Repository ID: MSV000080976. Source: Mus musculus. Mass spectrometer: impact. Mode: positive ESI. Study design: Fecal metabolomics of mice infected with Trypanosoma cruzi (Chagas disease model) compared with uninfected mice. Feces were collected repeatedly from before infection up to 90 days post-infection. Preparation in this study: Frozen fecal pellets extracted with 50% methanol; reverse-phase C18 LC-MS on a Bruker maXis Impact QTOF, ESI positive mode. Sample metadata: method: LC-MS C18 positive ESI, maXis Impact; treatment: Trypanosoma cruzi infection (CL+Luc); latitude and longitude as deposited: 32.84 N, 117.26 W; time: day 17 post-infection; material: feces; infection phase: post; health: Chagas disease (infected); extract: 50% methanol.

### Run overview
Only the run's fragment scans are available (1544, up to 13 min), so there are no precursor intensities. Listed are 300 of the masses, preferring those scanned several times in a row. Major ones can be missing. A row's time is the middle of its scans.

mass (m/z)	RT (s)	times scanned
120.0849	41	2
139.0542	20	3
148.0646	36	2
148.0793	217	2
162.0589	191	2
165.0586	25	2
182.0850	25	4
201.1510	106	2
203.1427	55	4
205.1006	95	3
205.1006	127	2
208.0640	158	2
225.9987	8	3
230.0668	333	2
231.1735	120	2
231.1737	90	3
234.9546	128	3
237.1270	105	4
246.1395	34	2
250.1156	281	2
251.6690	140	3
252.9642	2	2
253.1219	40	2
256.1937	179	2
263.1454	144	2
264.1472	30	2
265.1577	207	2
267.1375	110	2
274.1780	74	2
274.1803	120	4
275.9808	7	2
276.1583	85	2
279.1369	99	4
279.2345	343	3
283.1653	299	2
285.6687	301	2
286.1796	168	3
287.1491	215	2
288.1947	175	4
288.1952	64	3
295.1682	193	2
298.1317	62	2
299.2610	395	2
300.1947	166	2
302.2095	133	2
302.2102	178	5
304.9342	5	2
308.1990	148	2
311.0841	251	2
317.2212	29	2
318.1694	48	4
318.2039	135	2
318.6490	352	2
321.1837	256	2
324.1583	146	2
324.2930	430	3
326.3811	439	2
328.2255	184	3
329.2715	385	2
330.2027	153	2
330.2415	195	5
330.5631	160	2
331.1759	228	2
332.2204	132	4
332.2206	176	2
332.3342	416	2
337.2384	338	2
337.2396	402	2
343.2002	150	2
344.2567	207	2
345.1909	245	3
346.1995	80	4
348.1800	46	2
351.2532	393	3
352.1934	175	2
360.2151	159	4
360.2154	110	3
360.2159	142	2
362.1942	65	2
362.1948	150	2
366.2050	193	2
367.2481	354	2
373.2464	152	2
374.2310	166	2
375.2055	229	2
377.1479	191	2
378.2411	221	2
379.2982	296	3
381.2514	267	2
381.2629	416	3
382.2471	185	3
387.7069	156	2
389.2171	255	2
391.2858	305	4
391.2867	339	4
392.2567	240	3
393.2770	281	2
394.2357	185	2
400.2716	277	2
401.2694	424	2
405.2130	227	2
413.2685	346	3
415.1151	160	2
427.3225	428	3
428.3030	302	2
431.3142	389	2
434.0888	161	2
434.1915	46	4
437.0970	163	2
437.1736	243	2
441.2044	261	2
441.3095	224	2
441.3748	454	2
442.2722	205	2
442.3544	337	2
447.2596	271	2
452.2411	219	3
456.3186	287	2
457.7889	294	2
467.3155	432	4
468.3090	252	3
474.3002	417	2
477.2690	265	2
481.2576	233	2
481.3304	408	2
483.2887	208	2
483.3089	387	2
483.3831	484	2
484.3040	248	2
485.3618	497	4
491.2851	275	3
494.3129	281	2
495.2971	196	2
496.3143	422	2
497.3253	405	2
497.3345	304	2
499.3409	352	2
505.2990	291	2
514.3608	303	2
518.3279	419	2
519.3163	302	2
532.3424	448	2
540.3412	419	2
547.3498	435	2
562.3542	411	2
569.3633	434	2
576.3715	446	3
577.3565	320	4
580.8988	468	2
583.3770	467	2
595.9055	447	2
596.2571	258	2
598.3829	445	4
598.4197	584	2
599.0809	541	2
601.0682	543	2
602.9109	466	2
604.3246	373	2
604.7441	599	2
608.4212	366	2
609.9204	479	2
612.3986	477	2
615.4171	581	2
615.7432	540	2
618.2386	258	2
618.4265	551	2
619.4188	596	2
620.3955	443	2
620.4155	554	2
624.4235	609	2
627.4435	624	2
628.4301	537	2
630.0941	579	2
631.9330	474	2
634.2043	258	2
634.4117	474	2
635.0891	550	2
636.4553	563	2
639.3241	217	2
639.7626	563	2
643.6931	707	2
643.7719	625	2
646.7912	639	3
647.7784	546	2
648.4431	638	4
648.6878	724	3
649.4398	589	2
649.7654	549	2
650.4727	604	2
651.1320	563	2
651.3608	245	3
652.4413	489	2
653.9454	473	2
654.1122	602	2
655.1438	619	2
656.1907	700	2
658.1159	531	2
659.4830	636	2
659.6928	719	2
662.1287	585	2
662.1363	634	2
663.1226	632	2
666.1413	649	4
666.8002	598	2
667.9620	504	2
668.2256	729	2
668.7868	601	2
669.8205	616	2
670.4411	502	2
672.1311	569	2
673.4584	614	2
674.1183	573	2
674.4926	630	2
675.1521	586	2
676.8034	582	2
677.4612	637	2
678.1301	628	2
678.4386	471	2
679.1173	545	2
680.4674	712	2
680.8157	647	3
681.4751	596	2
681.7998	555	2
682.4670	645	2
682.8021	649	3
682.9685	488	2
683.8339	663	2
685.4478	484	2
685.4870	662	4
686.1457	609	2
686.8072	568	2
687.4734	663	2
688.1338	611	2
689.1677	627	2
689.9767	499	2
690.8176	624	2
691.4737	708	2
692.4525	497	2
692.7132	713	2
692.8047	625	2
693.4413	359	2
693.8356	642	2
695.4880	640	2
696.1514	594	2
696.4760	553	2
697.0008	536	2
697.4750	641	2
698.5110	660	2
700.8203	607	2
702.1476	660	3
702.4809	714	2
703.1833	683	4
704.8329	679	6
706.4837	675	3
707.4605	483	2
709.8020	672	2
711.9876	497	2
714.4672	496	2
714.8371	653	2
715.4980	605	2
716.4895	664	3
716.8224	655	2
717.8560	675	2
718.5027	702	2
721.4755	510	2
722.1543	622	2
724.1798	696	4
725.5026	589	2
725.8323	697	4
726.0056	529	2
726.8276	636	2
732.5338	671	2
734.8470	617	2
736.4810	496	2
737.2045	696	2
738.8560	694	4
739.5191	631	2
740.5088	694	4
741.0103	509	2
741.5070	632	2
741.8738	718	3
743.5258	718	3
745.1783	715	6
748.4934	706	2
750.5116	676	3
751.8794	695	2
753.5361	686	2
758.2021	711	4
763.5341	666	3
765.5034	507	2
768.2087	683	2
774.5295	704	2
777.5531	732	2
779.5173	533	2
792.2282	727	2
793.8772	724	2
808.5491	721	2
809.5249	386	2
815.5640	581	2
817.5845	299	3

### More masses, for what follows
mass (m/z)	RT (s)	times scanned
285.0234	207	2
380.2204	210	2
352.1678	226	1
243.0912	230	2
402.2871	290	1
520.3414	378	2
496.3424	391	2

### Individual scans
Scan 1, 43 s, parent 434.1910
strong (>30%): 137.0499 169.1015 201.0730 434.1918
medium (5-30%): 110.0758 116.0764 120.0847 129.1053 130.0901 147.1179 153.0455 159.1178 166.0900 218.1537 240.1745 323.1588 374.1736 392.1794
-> Neutral losses: C2H2O to 392.1794. Ion C17H32N5O4S2+, likely [M+H]+ of C17H31N5O4S2; structure open. A better scan would help confirm this.

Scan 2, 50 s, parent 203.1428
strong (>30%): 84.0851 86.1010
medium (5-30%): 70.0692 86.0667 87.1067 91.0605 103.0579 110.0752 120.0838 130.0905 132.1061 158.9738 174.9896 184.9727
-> Ion C9H19N2O3+, likely [M+H]+ of C9H18N2O3; structure open. Some main peaks are unassigned, so the spectrum may be mixed.

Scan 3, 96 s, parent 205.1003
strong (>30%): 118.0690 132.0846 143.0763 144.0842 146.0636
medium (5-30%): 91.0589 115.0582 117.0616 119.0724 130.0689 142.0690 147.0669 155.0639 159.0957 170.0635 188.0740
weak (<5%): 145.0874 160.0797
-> Neutral losses: NH3 to 188.0740, H2O + NH3 to 170.0635, CH2O2 to 159.0957, C2H5NO2 to 130.0689. Ion C11H13N2O2+, likely [M+H]+ of C11H12N2O2; structure open. Some main peaks are unassigned, so the spectrum may be mixed.

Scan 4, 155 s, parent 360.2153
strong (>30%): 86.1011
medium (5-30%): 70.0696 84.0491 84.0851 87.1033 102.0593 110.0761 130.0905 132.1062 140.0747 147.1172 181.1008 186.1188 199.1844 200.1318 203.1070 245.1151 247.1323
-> Assigned product ions: 245.1151 C10H17N2O5+, 203.1070 C13H15O2+, 181.1008 C14H13+, 147.1172 C11H15+. Ion C16H30N3O6+, likely [M+H]+ of C16H29N3O6; structure open. Some main peaks are unassigned, so the spectrum may be mixed.

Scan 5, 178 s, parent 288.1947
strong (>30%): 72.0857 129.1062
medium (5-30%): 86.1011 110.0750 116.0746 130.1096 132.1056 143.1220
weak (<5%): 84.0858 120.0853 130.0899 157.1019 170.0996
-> Ion C13H26N3O4+, likely [M+H]+ of C13H25N3O4; structure open. Some main peaks are unassigned, so the spectrum may be mixed.

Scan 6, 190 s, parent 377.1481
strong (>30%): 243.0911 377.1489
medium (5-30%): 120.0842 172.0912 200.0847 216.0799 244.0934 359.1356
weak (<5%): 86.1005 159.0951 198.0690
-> [M+H]+ of C17H20N4O6: Riboflavin, Cc1cc2nc3c(=O)[nH]c(=O)nc-3n(CC(O)C(O)C(O)CO)c2cc1C. Class: Pteridines and derivatives.
Chance of each structure for C17H20N4O6 [M+H]+: Riboflavin, Cc1cc2nc3c(=O)[nH]c(=O)nc-3n(CC(O)C(O)C(O)CO)c2cc1C, p=0.92 | not listed, p=0.08

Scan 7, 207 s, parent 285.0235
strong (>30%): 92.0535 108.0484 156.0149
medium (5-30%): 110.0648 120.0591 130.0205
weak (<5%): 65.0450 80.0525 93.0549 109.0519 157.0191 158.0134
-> Sulfachloropyridazine, C10H9ClN4O2S, [M+H]+, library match (level 2). SMILES Nc1ccc(S(=O)(=O)Nc2ccc(Cl)nn2)cc1. Belongs to Benzenoids > Benzene and substituted derivatives.

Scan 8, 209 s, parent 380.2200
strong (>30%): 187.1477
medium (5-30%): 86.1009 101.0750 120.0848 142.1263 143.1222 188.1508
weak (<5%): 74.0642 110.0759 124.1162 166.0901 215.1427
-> [M+H]+ of C19H29N3O5; a weak lead is Thr-Ile-Phe, CCC(C)C(NC(=O)C(N)C(C)O)C(=O)NC(Cc1ccccc1)C(=O)O or something close to it. Class: Polypeptides. A better scan would help confirm this.
Chance of each structure for C19H29N3O5 [M+H]+: Thr-Ile-Phe, CCC(C)C(NC(=O)C(N)C(C)O)C(=O)NC(Cc1ccccc1)C(=O)O, p=0.07 | Ile-Thr-Phe, CCC(C)C(N)C(=O)NC(C(=O)NC(Cc1ccccc1)C(=O)O)C(C)O, p=0.04 | Leu-Thr-Phe, CC(C)CC(N)C(=O)NC(C(=O)NC(Cc1ccccc1)C(=O)O)C(C)O, p=0.04 | Thr-Leu-Phe, CC(C)CC(NC(=O)C(N)C(C)O)C(=O)NC(Cc1ccccc1)C(=O)O, p=0.03 | not listed, p=0.82

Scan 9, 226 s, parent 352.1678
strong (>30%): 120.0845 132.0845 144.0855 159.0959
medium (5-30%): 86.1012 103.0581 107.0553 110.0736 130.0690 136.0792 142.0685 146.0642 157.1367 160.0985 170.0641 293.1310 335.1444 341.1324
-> [M+H]+ of C20H21N3O3; probably Trp-Phe, NC(Cc1c[nH]c2ccccc12)C(=O)NC(Cc1ccccc1)C(=O)O or a near isomer. Some main peaks are unassigned, so the spectrum may be mixed.

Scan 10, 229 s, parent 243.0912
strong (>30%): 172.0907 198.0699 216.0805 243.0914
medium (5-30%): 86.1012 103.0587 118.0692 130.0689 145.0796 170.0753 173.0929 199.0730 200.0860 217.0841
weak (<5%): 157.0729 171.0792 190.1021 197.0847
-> Neutral losses: HCN to 216.0805, HNCO to 200.0860, CH3NO to 198.0699. Likely lumichrome, Cc1cc2nc3[nH]c(=O)[nH]c(=O)c3nc2cc1C (C12H10N4O2, [M+H]+). Some main peaks are unassigned, so the spectrum may be mixed.

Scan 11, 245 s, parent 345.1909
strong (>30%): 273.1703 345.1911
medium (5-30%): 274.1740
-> Ion C15H30NaO7+, likely [M+Na]+ of C15H30O7; structure open.
Chance of each structure for C15H30O7 [M+Na]+: CC(O)COC(C)COC(C)COC(C)COCCC(=O)O, p=0.22 | CC(O)COC(C)COC(C)COC(C)COC(C)C(=O)O (in silico), p=0.12 | CCCCOCCOCCOCCOCCOCCC(=O)O, p=0.07 | not listed, p=0.59

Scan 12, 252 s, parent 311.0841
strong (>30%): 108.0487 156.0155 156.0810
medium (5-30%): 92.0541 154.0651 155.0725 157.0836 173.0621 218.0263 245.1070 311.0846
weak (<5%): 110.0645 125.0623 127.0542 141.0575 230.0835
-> Assigned ions: 156.0810 C11H10N+, 108.0487 C3H10NOS+. Likely Sulfadimethoxine, COc1cc(NS(=O)(=O)c2ccc(N)cc2)nc(OC)n1 (C12H14N4O4S, [M+H]+). Class: Benzene and substituted derivatives.
Chance of each structure for C12H14N4O4S [M+H]+: Sulfadimethoxine, COc1cc(NS(=O)(=O)c2ccc(N)cc2)nc(OC)n1, p=0.79 | sulphamoprine, COc1cc(OC)nc(NS(=O)(=O)c2ccc(N)cc2)n1, p=0.09 | Sulfadoxine, COc1ncnc(NS(=O)(=O)c2ccc(N)cc2)c1OC, p=0.05 | not listed, p=0.07

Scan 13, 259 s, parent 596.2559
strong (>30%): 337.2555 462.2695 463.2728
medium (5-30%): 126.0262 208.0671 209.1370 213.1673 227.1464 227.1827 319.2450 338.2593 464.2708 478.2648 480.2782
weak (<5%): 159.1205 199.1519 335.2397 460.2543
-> Peaks explained: 462.2695 C22H40NO9+, 213.1673 C13H25S+, 209.1370 C13H21S+. [M+H]+ of C26H45NO10S2; a weak lead is 3-Sulfocholyltaurine, CC(CCC(=O)NCCS(=O)(=O)O)C1CCC2C3C(O)CC4CC(OS(=O)(=O)O)CCC4(C)C3CC(O)C12C or something close to it. Class: Steroids and steroid derivatives.
Chance of each structure for C26H45NO10S2 [M+H]+: 3-Sulfocholyltaurine, CC(CCC(=O)NCCS(=O)(=O)O)C1CCC2C3C(O)CC4CC(OS(=O)(=O)O)CCC4(C)C3CC(O)C12C, p=0.40 | CC(CCC(=O)NCCS(=O)(=O)O)C1CCC2C3C(OS(=O)(=O)O)CC4CC(O)CCC4(C)C3CC(O)C12C, p=0.13 | CC(CCC(=O)NCCS(=O)(=O)O)C1CCC2C3C(OS(=O)(=O)O)C(O)C4CC(O)CCC4(C)C3CCC12C, p=0.06 | not listed, p=0.41

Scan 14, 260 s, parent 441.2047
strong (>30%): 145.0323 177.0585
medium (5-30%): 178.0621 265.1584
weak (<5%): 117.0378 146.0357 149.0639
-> [M+H]+, C24H28N2O6, COc1cc(C=CC(=O)NCCCCNC(=O)C=Cc2ccc(O)c(OC)c2)ccc1O, Diferuloyl putrescine [level 2]. (Benzenoids > Phenols)

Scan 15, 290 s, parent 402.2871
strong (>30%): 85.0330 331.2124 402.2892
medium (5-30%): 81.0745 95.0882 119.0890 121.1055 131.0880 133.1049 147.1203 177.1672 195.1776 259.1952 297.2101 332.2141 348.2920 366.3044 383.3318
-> Tentatively the lipid CAR 14:1;O2 (C21H39NO6, [M+H]+).

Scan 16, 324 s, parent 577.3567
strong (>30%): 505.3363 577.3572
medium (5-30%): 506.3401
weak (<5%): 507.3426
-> Ion C27H54NaO11+, likely [M+Na]+ of C27H54O11; structure open. This ion alone may not settle the call.

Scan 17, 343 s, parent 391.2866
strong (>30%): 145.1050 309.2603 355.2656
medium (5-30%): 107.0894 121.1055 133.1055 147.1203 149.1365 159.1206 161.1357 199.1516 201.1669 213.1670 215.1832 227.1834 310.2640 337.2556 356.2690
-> Fragments: 355.2656 C24H35O2+, 337.2556 C24H33O+, 309.2603 C23H33+. C24H38O4, seen as [M+H]+. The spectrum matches 12-Ketolithocholic acid, C1(O)CCC2(C)C(CCC3C2CC(=O)C2(C)C(C(C)CCC(=O)O)CCC32)C1 (MSI level 2). Class: Lipids and lipid-like molecules > Steroids and steroid derivatives.

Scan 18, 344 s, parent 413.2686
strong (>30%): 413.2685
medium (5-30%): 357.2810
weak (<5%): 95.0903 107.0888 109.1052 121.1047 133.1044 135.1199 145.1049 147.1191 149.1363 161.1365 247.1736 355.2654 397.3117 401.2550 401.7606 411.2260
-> Ion C24H38NaO4+, likely [M+Na]+ of C24H38O4; structure open.

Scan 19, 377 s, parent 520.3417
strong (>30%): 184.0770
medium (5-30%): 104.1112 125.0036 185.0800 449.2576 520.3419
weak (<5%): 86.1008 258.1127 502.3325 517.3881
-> [M+H]+ of LPC 18:2, C26H50NO7P; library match, given at the level the spectrum supports. The chain is known only by its carbons and double bonds. Compound class: lysophosphatidylcholine.

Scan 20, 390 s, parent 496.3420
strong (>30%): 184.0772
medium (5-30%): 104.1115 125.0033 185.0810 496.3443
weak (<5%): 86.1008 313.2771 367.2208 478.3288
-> Neutral losses: H2O (water) to 478.3288, C5H14NO4P (phosphocholine) to 313.2771. Lipid LPC 16:0 (C24H51NO7P, [M]+), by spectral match. Class: lysophosphatidylcholine.

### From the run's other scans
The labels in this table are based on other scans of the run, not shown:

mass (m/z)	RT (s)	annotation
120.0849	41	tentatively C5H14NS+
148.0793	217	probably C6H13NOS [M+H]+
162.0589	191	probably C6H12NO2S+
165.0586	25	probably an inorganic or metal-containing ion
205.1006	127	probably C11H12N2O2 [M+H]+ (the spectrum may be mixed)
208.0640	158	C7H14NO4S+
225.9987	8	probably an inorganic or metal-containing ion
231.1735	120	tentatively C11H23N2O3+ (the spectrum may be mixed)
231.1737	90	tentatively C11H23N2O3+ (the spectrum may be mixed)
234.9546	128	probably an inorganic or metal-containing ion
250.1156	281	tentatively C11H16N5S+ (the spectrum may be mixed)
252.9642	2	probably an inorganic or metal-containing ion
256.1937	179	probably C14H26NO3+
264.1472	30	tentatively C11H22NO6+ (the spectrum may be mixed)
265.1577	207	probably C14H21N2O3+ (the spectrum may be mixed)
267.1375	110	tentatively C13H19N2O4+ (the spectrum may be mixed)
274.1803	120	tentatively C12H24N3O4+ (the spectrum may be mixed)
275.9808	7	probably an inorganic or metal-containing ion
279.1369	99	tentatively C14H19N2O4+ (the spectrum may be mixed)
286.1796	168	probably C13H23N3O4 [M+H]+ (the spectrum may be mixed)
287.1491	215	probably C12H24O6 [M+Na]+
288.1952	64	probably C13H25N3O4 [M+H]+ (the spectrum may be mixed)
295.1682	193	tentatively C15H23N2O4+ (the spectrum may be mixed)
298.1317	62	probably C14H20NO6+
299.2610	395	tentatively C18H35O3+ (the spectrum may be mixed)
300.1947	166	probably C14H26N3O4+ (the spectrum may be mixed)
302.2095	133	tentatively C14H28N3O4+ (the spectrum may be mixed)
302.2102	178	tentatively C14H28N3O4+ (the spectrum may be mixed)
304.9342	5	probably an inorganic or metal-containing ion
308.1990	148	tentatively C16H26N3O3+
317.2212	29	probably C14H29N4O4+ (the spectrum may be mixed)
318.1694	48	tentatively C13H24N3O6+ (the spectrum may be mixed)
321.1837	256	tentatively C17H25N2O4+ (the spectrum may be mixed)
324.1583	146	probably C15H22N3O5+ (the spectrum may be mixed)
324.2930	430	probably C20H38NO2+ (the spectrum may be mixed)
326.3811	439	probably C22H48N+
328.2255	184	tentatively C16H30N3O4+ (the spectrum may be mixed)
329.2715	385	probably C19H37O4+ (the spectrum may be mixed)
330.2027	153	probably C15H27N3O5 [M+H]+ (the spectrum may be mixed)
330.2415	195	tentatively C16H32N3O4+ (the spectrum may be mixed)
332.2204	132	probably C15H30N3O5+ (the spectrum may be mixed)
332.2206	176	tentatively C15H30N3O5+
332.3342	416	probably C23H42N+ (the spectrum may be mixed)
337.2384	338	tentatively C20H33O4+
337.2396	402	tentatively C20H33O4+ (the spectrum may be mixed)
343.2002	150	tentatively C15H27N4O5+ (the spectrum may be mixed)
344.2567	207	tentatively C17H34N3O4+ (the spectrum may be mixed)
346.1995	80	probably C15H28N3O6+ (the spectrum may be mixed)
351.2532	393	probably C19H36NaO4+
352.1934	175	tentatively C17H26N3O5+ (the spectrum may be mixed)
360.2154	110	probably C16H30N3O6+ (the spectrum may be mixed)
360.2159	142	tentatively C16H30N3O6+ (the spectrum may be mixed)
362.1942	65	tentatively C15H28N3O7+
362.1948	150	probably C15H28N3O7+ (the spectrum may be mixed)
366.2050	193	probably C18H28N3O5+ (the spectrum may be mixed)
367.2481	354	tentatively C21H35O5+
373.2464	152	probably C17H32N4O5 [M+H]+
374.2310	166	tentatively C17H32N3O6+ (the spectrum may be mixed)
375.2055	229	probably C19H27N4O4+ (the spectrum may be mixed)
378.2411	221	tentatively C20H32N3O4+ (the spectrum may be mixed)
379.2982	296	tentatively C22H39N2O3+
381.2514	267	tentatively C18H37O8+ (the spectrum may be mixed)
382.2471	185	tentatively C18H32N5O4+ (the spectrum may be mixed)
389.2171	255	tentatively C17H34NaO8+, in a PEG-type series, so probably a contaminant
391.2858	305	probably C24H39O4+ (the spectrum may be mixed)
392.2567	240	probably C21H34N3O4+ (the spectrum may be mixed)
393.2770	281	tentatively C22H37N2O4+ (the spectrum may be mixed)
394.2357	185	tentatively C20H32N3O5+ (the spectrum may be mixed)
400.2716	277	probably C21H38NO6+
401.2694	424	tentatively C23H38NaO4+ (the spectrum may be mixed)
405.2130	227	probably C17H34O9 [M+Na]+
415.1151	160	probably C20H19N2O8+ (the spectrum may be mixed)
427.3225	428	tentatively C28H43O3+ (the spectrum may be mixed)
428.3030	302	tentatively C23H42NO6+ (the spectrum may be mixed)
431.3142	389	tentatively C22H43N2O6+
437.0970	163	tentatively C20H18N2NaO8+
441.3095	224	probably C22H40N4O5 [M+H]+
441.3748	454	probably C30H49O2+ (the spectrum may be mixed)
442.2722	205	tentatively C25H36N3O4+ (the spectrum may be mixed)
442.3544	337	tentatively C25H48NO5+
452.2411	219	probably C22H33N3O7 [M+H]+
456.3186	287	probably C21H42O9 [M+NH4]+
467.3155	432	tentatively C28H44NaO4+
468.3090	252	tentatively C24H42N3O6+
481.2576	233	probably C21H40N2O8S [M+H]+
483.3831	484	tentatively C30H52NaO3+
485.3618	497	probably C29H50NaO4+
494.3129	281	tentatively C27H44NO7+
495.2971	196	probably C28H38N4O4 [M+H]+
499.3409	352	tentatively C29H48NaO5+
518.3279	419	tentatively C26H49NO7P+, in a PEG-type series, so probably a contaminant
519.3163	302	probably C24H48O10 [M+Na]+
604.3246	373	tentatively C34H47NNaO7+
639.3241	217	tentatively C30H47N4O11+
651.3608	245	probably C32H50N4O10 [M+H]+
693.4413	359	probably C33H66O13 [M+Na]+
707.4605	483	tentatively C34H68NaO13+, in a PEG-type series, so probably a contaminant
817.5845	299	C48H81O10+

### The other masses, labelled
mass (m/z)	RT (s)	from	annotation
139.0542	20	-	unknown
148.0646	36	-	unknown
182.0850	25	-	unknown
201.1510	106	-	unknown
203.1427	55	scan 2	probably C9H18N2O3 [M+H]+ (the spectrum may be mixed)
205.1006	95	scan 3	probably C11H12N2O2 [M+H]+ (the spectrum may be mixed)
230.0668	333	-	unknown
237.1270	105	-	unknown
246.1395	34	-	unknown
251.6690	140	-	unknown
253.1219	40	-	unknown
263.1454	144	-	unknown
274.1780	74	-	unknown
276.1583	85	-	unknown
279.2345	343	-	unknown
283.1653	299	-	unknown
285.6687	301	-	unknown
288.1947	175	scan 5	probably C13H25N3O4 [M+H]+ (the spectrum may be mixed)
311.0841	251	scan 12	likely Sulfadimethoxine, C12H14N4O4S [M+H]+, often an added standard
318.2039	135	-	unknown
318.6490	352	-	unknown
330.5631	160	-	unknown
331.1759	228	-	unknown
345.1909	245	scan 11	probably C15H30O7 [M+Na]+, in a PEG-type series, so probably a contaminant
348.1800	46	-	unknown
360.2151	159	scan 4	probably C16H29N3O6 [M+H]+ (the spectrum may be mixed)
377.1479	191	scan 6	Riboflavin, C17H20N4O6 [M+H]+
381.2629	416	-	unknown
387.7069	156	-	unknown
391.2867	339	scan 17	putatively 12-Ketolithocholic acid, C24H38O4 [M+H]+
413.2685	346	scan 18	probably C24H38O4 [M+Na]+
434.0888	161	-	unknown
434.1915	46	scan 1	probably C17H31N5O4S2 [M+H]+
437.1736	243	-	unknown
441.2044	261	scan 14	putatively Diferuloyl putrescine, C24H28N2O6 [M+H]+
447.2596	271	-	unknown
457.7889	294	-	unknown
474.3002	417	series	probably an ethoxylated polymer, in a series with steps of C2H4O
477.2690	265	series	probably an ethoxylated polymer, in a series with steps of C2H4O
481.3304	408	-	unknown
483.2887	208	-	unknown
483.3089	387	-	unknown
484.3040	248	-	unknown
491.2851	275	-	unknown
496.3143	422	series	probably an ethoxylated polymer, in a series with steps of C2H4O
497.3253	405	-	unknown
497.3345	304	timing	probably [M+H]+ of the molecule that gives 519.3163 (C24H48O10)
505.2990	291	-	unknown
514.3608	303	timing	probably [M+NH4]+ of the molecule that gives 519.3163 (C24H48O10)
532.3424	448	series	probably an ethoxylated polymer, in a series with steps of C2H4O
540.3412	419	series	probably an ethoxylated polymer, in a series with steps of C2H4O
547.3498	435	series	probably an ethoxylated polymer, in a series with steps of C2H4O
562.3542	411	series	probably an ethoxylated polymer, in a series with steps of C2H4O
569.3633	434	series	probably an ethoxylated polymer, in a series with steps of C2H4O
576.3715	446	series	probably an ethoxylated polymer, in a series with steps of C2H4O
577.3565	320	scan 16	probably C27H54O11 [M+Na]+
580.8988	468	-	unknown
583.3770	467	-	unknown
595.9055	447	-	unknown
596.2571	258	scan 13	tentatively 3-Sulfocholyltaurine or an isomer, C26H45NO10S2 [M+H]+
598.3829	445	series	probably an ethoxylated polymer, in a series with steps of C2H4O
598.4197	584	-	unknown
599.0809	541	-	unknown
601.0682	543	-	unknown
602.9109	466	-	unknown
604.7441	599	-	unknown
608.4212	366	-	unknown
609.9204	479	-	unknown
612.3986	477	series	probably an ethoxylated polymer, in a series with steps of C2H4O
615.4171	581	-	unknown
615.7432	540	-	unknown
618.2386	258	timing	probably [M+Na]+ of the molecule that gives 596.2571 (tentatively 3-Sulfocholyltaurine or an isomer)
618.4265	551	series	probably an ethoxylated polymer, in a series with steps of C2H4O
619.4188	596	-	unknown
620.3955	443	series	probably an ethoxylated polymer, in a series with steps of C2H4O
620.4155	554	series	probably an ethoxylated polymer, in a series with steps of C2H4O
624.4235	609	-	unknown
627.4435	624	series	probably an ethoxylated polymer, in a series with steps of C2H4O
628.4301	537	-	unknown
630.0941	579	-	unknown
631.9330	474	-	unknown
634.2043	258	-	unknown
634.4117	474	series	probably an ethoxylated polymer, in a series with steps of C2H4O
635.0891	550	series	probably an ethoxylated polymer, in a series with steps of C2H4O
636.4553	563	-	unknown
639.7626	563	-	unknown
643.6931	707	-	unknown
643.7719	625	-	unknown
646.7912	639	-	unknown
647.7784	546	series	probably an ethoxylated polymer, in a series with steps of C2H4O
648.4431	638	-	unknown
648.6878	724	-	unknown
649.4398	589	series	probably an ethoxylated polymer, in a series with steps of C2H4O
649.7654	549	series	probably an ethoxylated polymer, in a series with steps of C2H4O
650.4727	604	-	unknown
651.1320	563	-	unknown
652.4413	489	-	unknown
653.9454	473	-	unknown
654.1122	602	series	probably an ethoxylated polymer, in a series with steps of C2H4O
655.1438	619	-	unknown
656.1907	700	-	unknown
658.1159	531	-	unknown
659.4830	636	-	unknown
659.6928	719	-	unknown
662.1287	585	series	probably an ethoxylated polymer, in a series with steps of C2H4O
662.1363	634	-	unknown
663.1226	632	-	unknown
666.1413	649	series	probably an ethoxylated polymer, in a series with steps of C2H4O
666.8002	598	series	probably an ethoxylated polymer, in a series with steps of C2H4O
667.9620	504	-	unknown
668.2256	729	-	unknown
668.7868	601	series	probably an ethoxylated polymer, in a series with steps of C2H4O
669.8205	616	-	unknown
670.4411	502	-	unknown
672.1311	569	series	probably an ethoxylated polymer, in a series with steps of C2H4O
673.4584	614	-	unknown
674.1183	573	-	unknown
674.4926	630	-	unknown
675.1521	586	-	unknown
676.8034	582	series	probably an ethoxylated polymer, in a series with steps of C2H4O
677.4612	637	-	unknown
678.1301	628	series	probably an ethoxylated polymer, in a series with steps of C2H4O
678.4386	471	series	probably an ethoxylated polymer, in a series with steps of C2H4O
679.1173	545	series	probably an ethoxylated polymer, in a series with steps of C2H4O
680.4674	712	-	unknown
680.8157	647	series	probably an ethoxylated polymer, in a series with steps of C2H4O
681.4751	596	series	probably an ethoxylated polymer, in a series with steps of C2H4O
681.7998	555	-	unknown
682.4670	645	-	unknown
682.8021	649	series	probably an ethoxylated polymer, in a series with steps of C2H4O
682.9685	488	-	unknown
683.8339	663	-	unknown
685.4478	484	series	probably an ethoxylated polymer, in a series with steps of C2H4O
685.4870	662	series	probably an ethoxylated polymer, in a series with steps of C2H4O
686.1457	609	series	probably an ethoxylated polymer, in a series with steps of C2H4O
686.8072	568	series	probably an ethoxylated polymer, in a series with steps of C2H4O
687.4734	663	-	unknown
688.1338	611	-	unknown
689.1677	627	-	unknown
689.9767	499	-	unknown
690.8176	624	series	probably an ethoxylated polymer, in a series with steps of C2H4O
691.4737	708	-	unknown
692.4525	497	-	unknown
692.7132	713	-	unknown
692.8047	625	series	probably an ethoxylated polymer, in a series with steps of C2H4O
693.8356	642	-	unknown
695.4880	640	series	probably an ethoxylated polymer, in a series with steps of C2H4O
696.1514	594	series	probably an ethoxylated polymer, in a series with steps of C2H4O
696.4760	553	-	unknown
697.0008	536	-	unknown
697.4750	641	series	probably an ethoxylated polymer, in a series with steps of C2H4O
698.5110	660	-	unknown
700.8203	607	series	probably an ethoxylated polymer, in a series with steps of C2H4O
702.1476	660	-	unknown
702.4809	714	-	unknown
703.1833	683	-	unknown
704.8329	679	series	probably an ethoxylated polymer, in a series with steps of C2H4O
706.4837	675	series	probably an ethoxylated polymer, in a series with steps of C2H4O
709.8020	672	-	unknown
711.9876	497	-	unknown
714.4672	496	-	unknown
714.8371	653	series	probably an ethoxylated polymer, in a series with steps of C2H4O
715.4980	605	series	probably an ethoxylated polymer, in a series with steps of C2H4O
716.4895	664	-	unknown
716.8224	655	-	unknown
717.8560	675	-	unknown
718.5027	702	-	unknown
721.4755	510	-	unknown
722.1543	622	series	probably an ethoxylated polymer, in a series with steps of C2H4O
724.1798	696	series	probably an ethoxylated polymer, in a series with steps of C2H4O
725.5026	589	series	probably an ethoxylated polymer, in a series with steps of C2H4O
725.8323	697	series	probably an ethoxylated polymer, in a series with steps of C2H4O
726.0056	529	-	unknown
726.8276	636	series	probably an ethoxylated polymer, in a series with steps of C2H4O
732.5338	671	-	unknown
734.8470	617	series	probably an ethoxylated polymer, in a series with steps of C2H4O
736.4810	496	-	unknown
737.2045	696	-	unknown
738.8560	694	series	probably an ethoxylated polymer, in a series with steps of C2H4O
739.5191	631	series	probably an ethoxylated polymer, in a series with steps of C2H4O
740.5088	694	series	probably an ethoxylated polymer, in a series with steps of C2H4O
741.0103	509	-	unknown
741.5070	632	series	probably an ethoxylated polymer, in a series with steps of C2H4O
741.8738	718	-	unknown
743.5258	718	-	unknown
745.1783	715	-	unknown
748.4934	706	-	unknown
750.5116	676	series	probably an ethoxylated polymer, in a series with steps of C2H4O
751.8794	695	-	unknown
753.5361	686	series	probably an ethoxylated polymer, in a series with steps of C2H4O
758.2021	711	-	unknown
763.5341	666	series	probably an ethoxylated polymer, in a series with steps of C2H4O
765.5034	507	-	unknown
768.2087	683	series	probably an ethoxylated polymer, in a series with steps of C2H4O
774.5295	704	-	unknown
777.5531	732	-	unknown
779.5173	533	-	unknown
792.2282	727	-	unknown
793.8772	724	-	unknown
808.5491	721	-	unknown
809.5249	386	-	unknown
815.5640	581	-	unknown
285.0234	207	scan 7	putatively Sulfachloropyridazine, C10H9ClN4O2S [M+H]+, often an added standard
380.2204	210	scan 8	tentatively Thr-Ile-Phe or an isomer, C19H29N3O5 [M+H]+
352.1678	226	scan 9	likely Trp-Phe or an isomer, C20H21N3O3 [M+H]+ (the spectrum may be mixed)
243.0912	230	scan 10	likely lumichrome, C12H10N4O2 [M+H]+ (the spectrum may be mixed)
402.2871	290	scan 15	tentatively CAR 14:1;O2, C21H39NO6 [M+H]+
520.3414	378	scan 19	putatively LPC 18:2, C26H50NO7P [M+H]+
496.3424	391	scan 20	putatively LPC 16:0, C24H51NO7P [M]+

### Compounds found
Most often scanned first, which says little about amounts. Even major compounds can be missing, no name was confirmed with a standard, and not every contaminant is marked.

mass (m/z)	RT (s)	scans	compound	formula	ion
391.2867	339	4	putatively 12-Ketolithocholic acid	C24H38O4	[M+H]+
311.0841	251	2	likely Sulfadimethoxine, often an added standard	C12H14N4O4S	[M+H]+
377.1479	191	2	Riboflavin	C17H20N4O6	[M+H]+
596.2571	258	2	tentatively 3-Sulfocholyltaurine or an isomer	C26H45NO10S2	[M+H]+
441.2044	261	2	putatively Diferuloyl putrescine	C24H28N2O6	[M+H]+
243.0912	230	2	likely lumichrome (the spectrum may be mixed)	C12H10N4O2	[M+H]+
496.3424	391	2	putatively LPC 16:0	C24H51NO7P	[M]+
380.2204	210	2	tentatively Thr-Ile-Phe or an isomer	C19H29N3O5	[M+H]+
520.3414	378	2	putatively LPC 18:2	C26H50NO7P	[M+H]+
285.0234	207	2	putatively Sulfachloropyridazine, often an added standard	C10H9ClN4O2S	[M+H]+
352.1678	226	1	likely Trp-Phe or an isomer (the spectrum may be mixed)	C20H21N3O3	[M+H]+
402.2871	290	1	tentatively CAR 14:1;O2	C21H39NO6	[M+H]+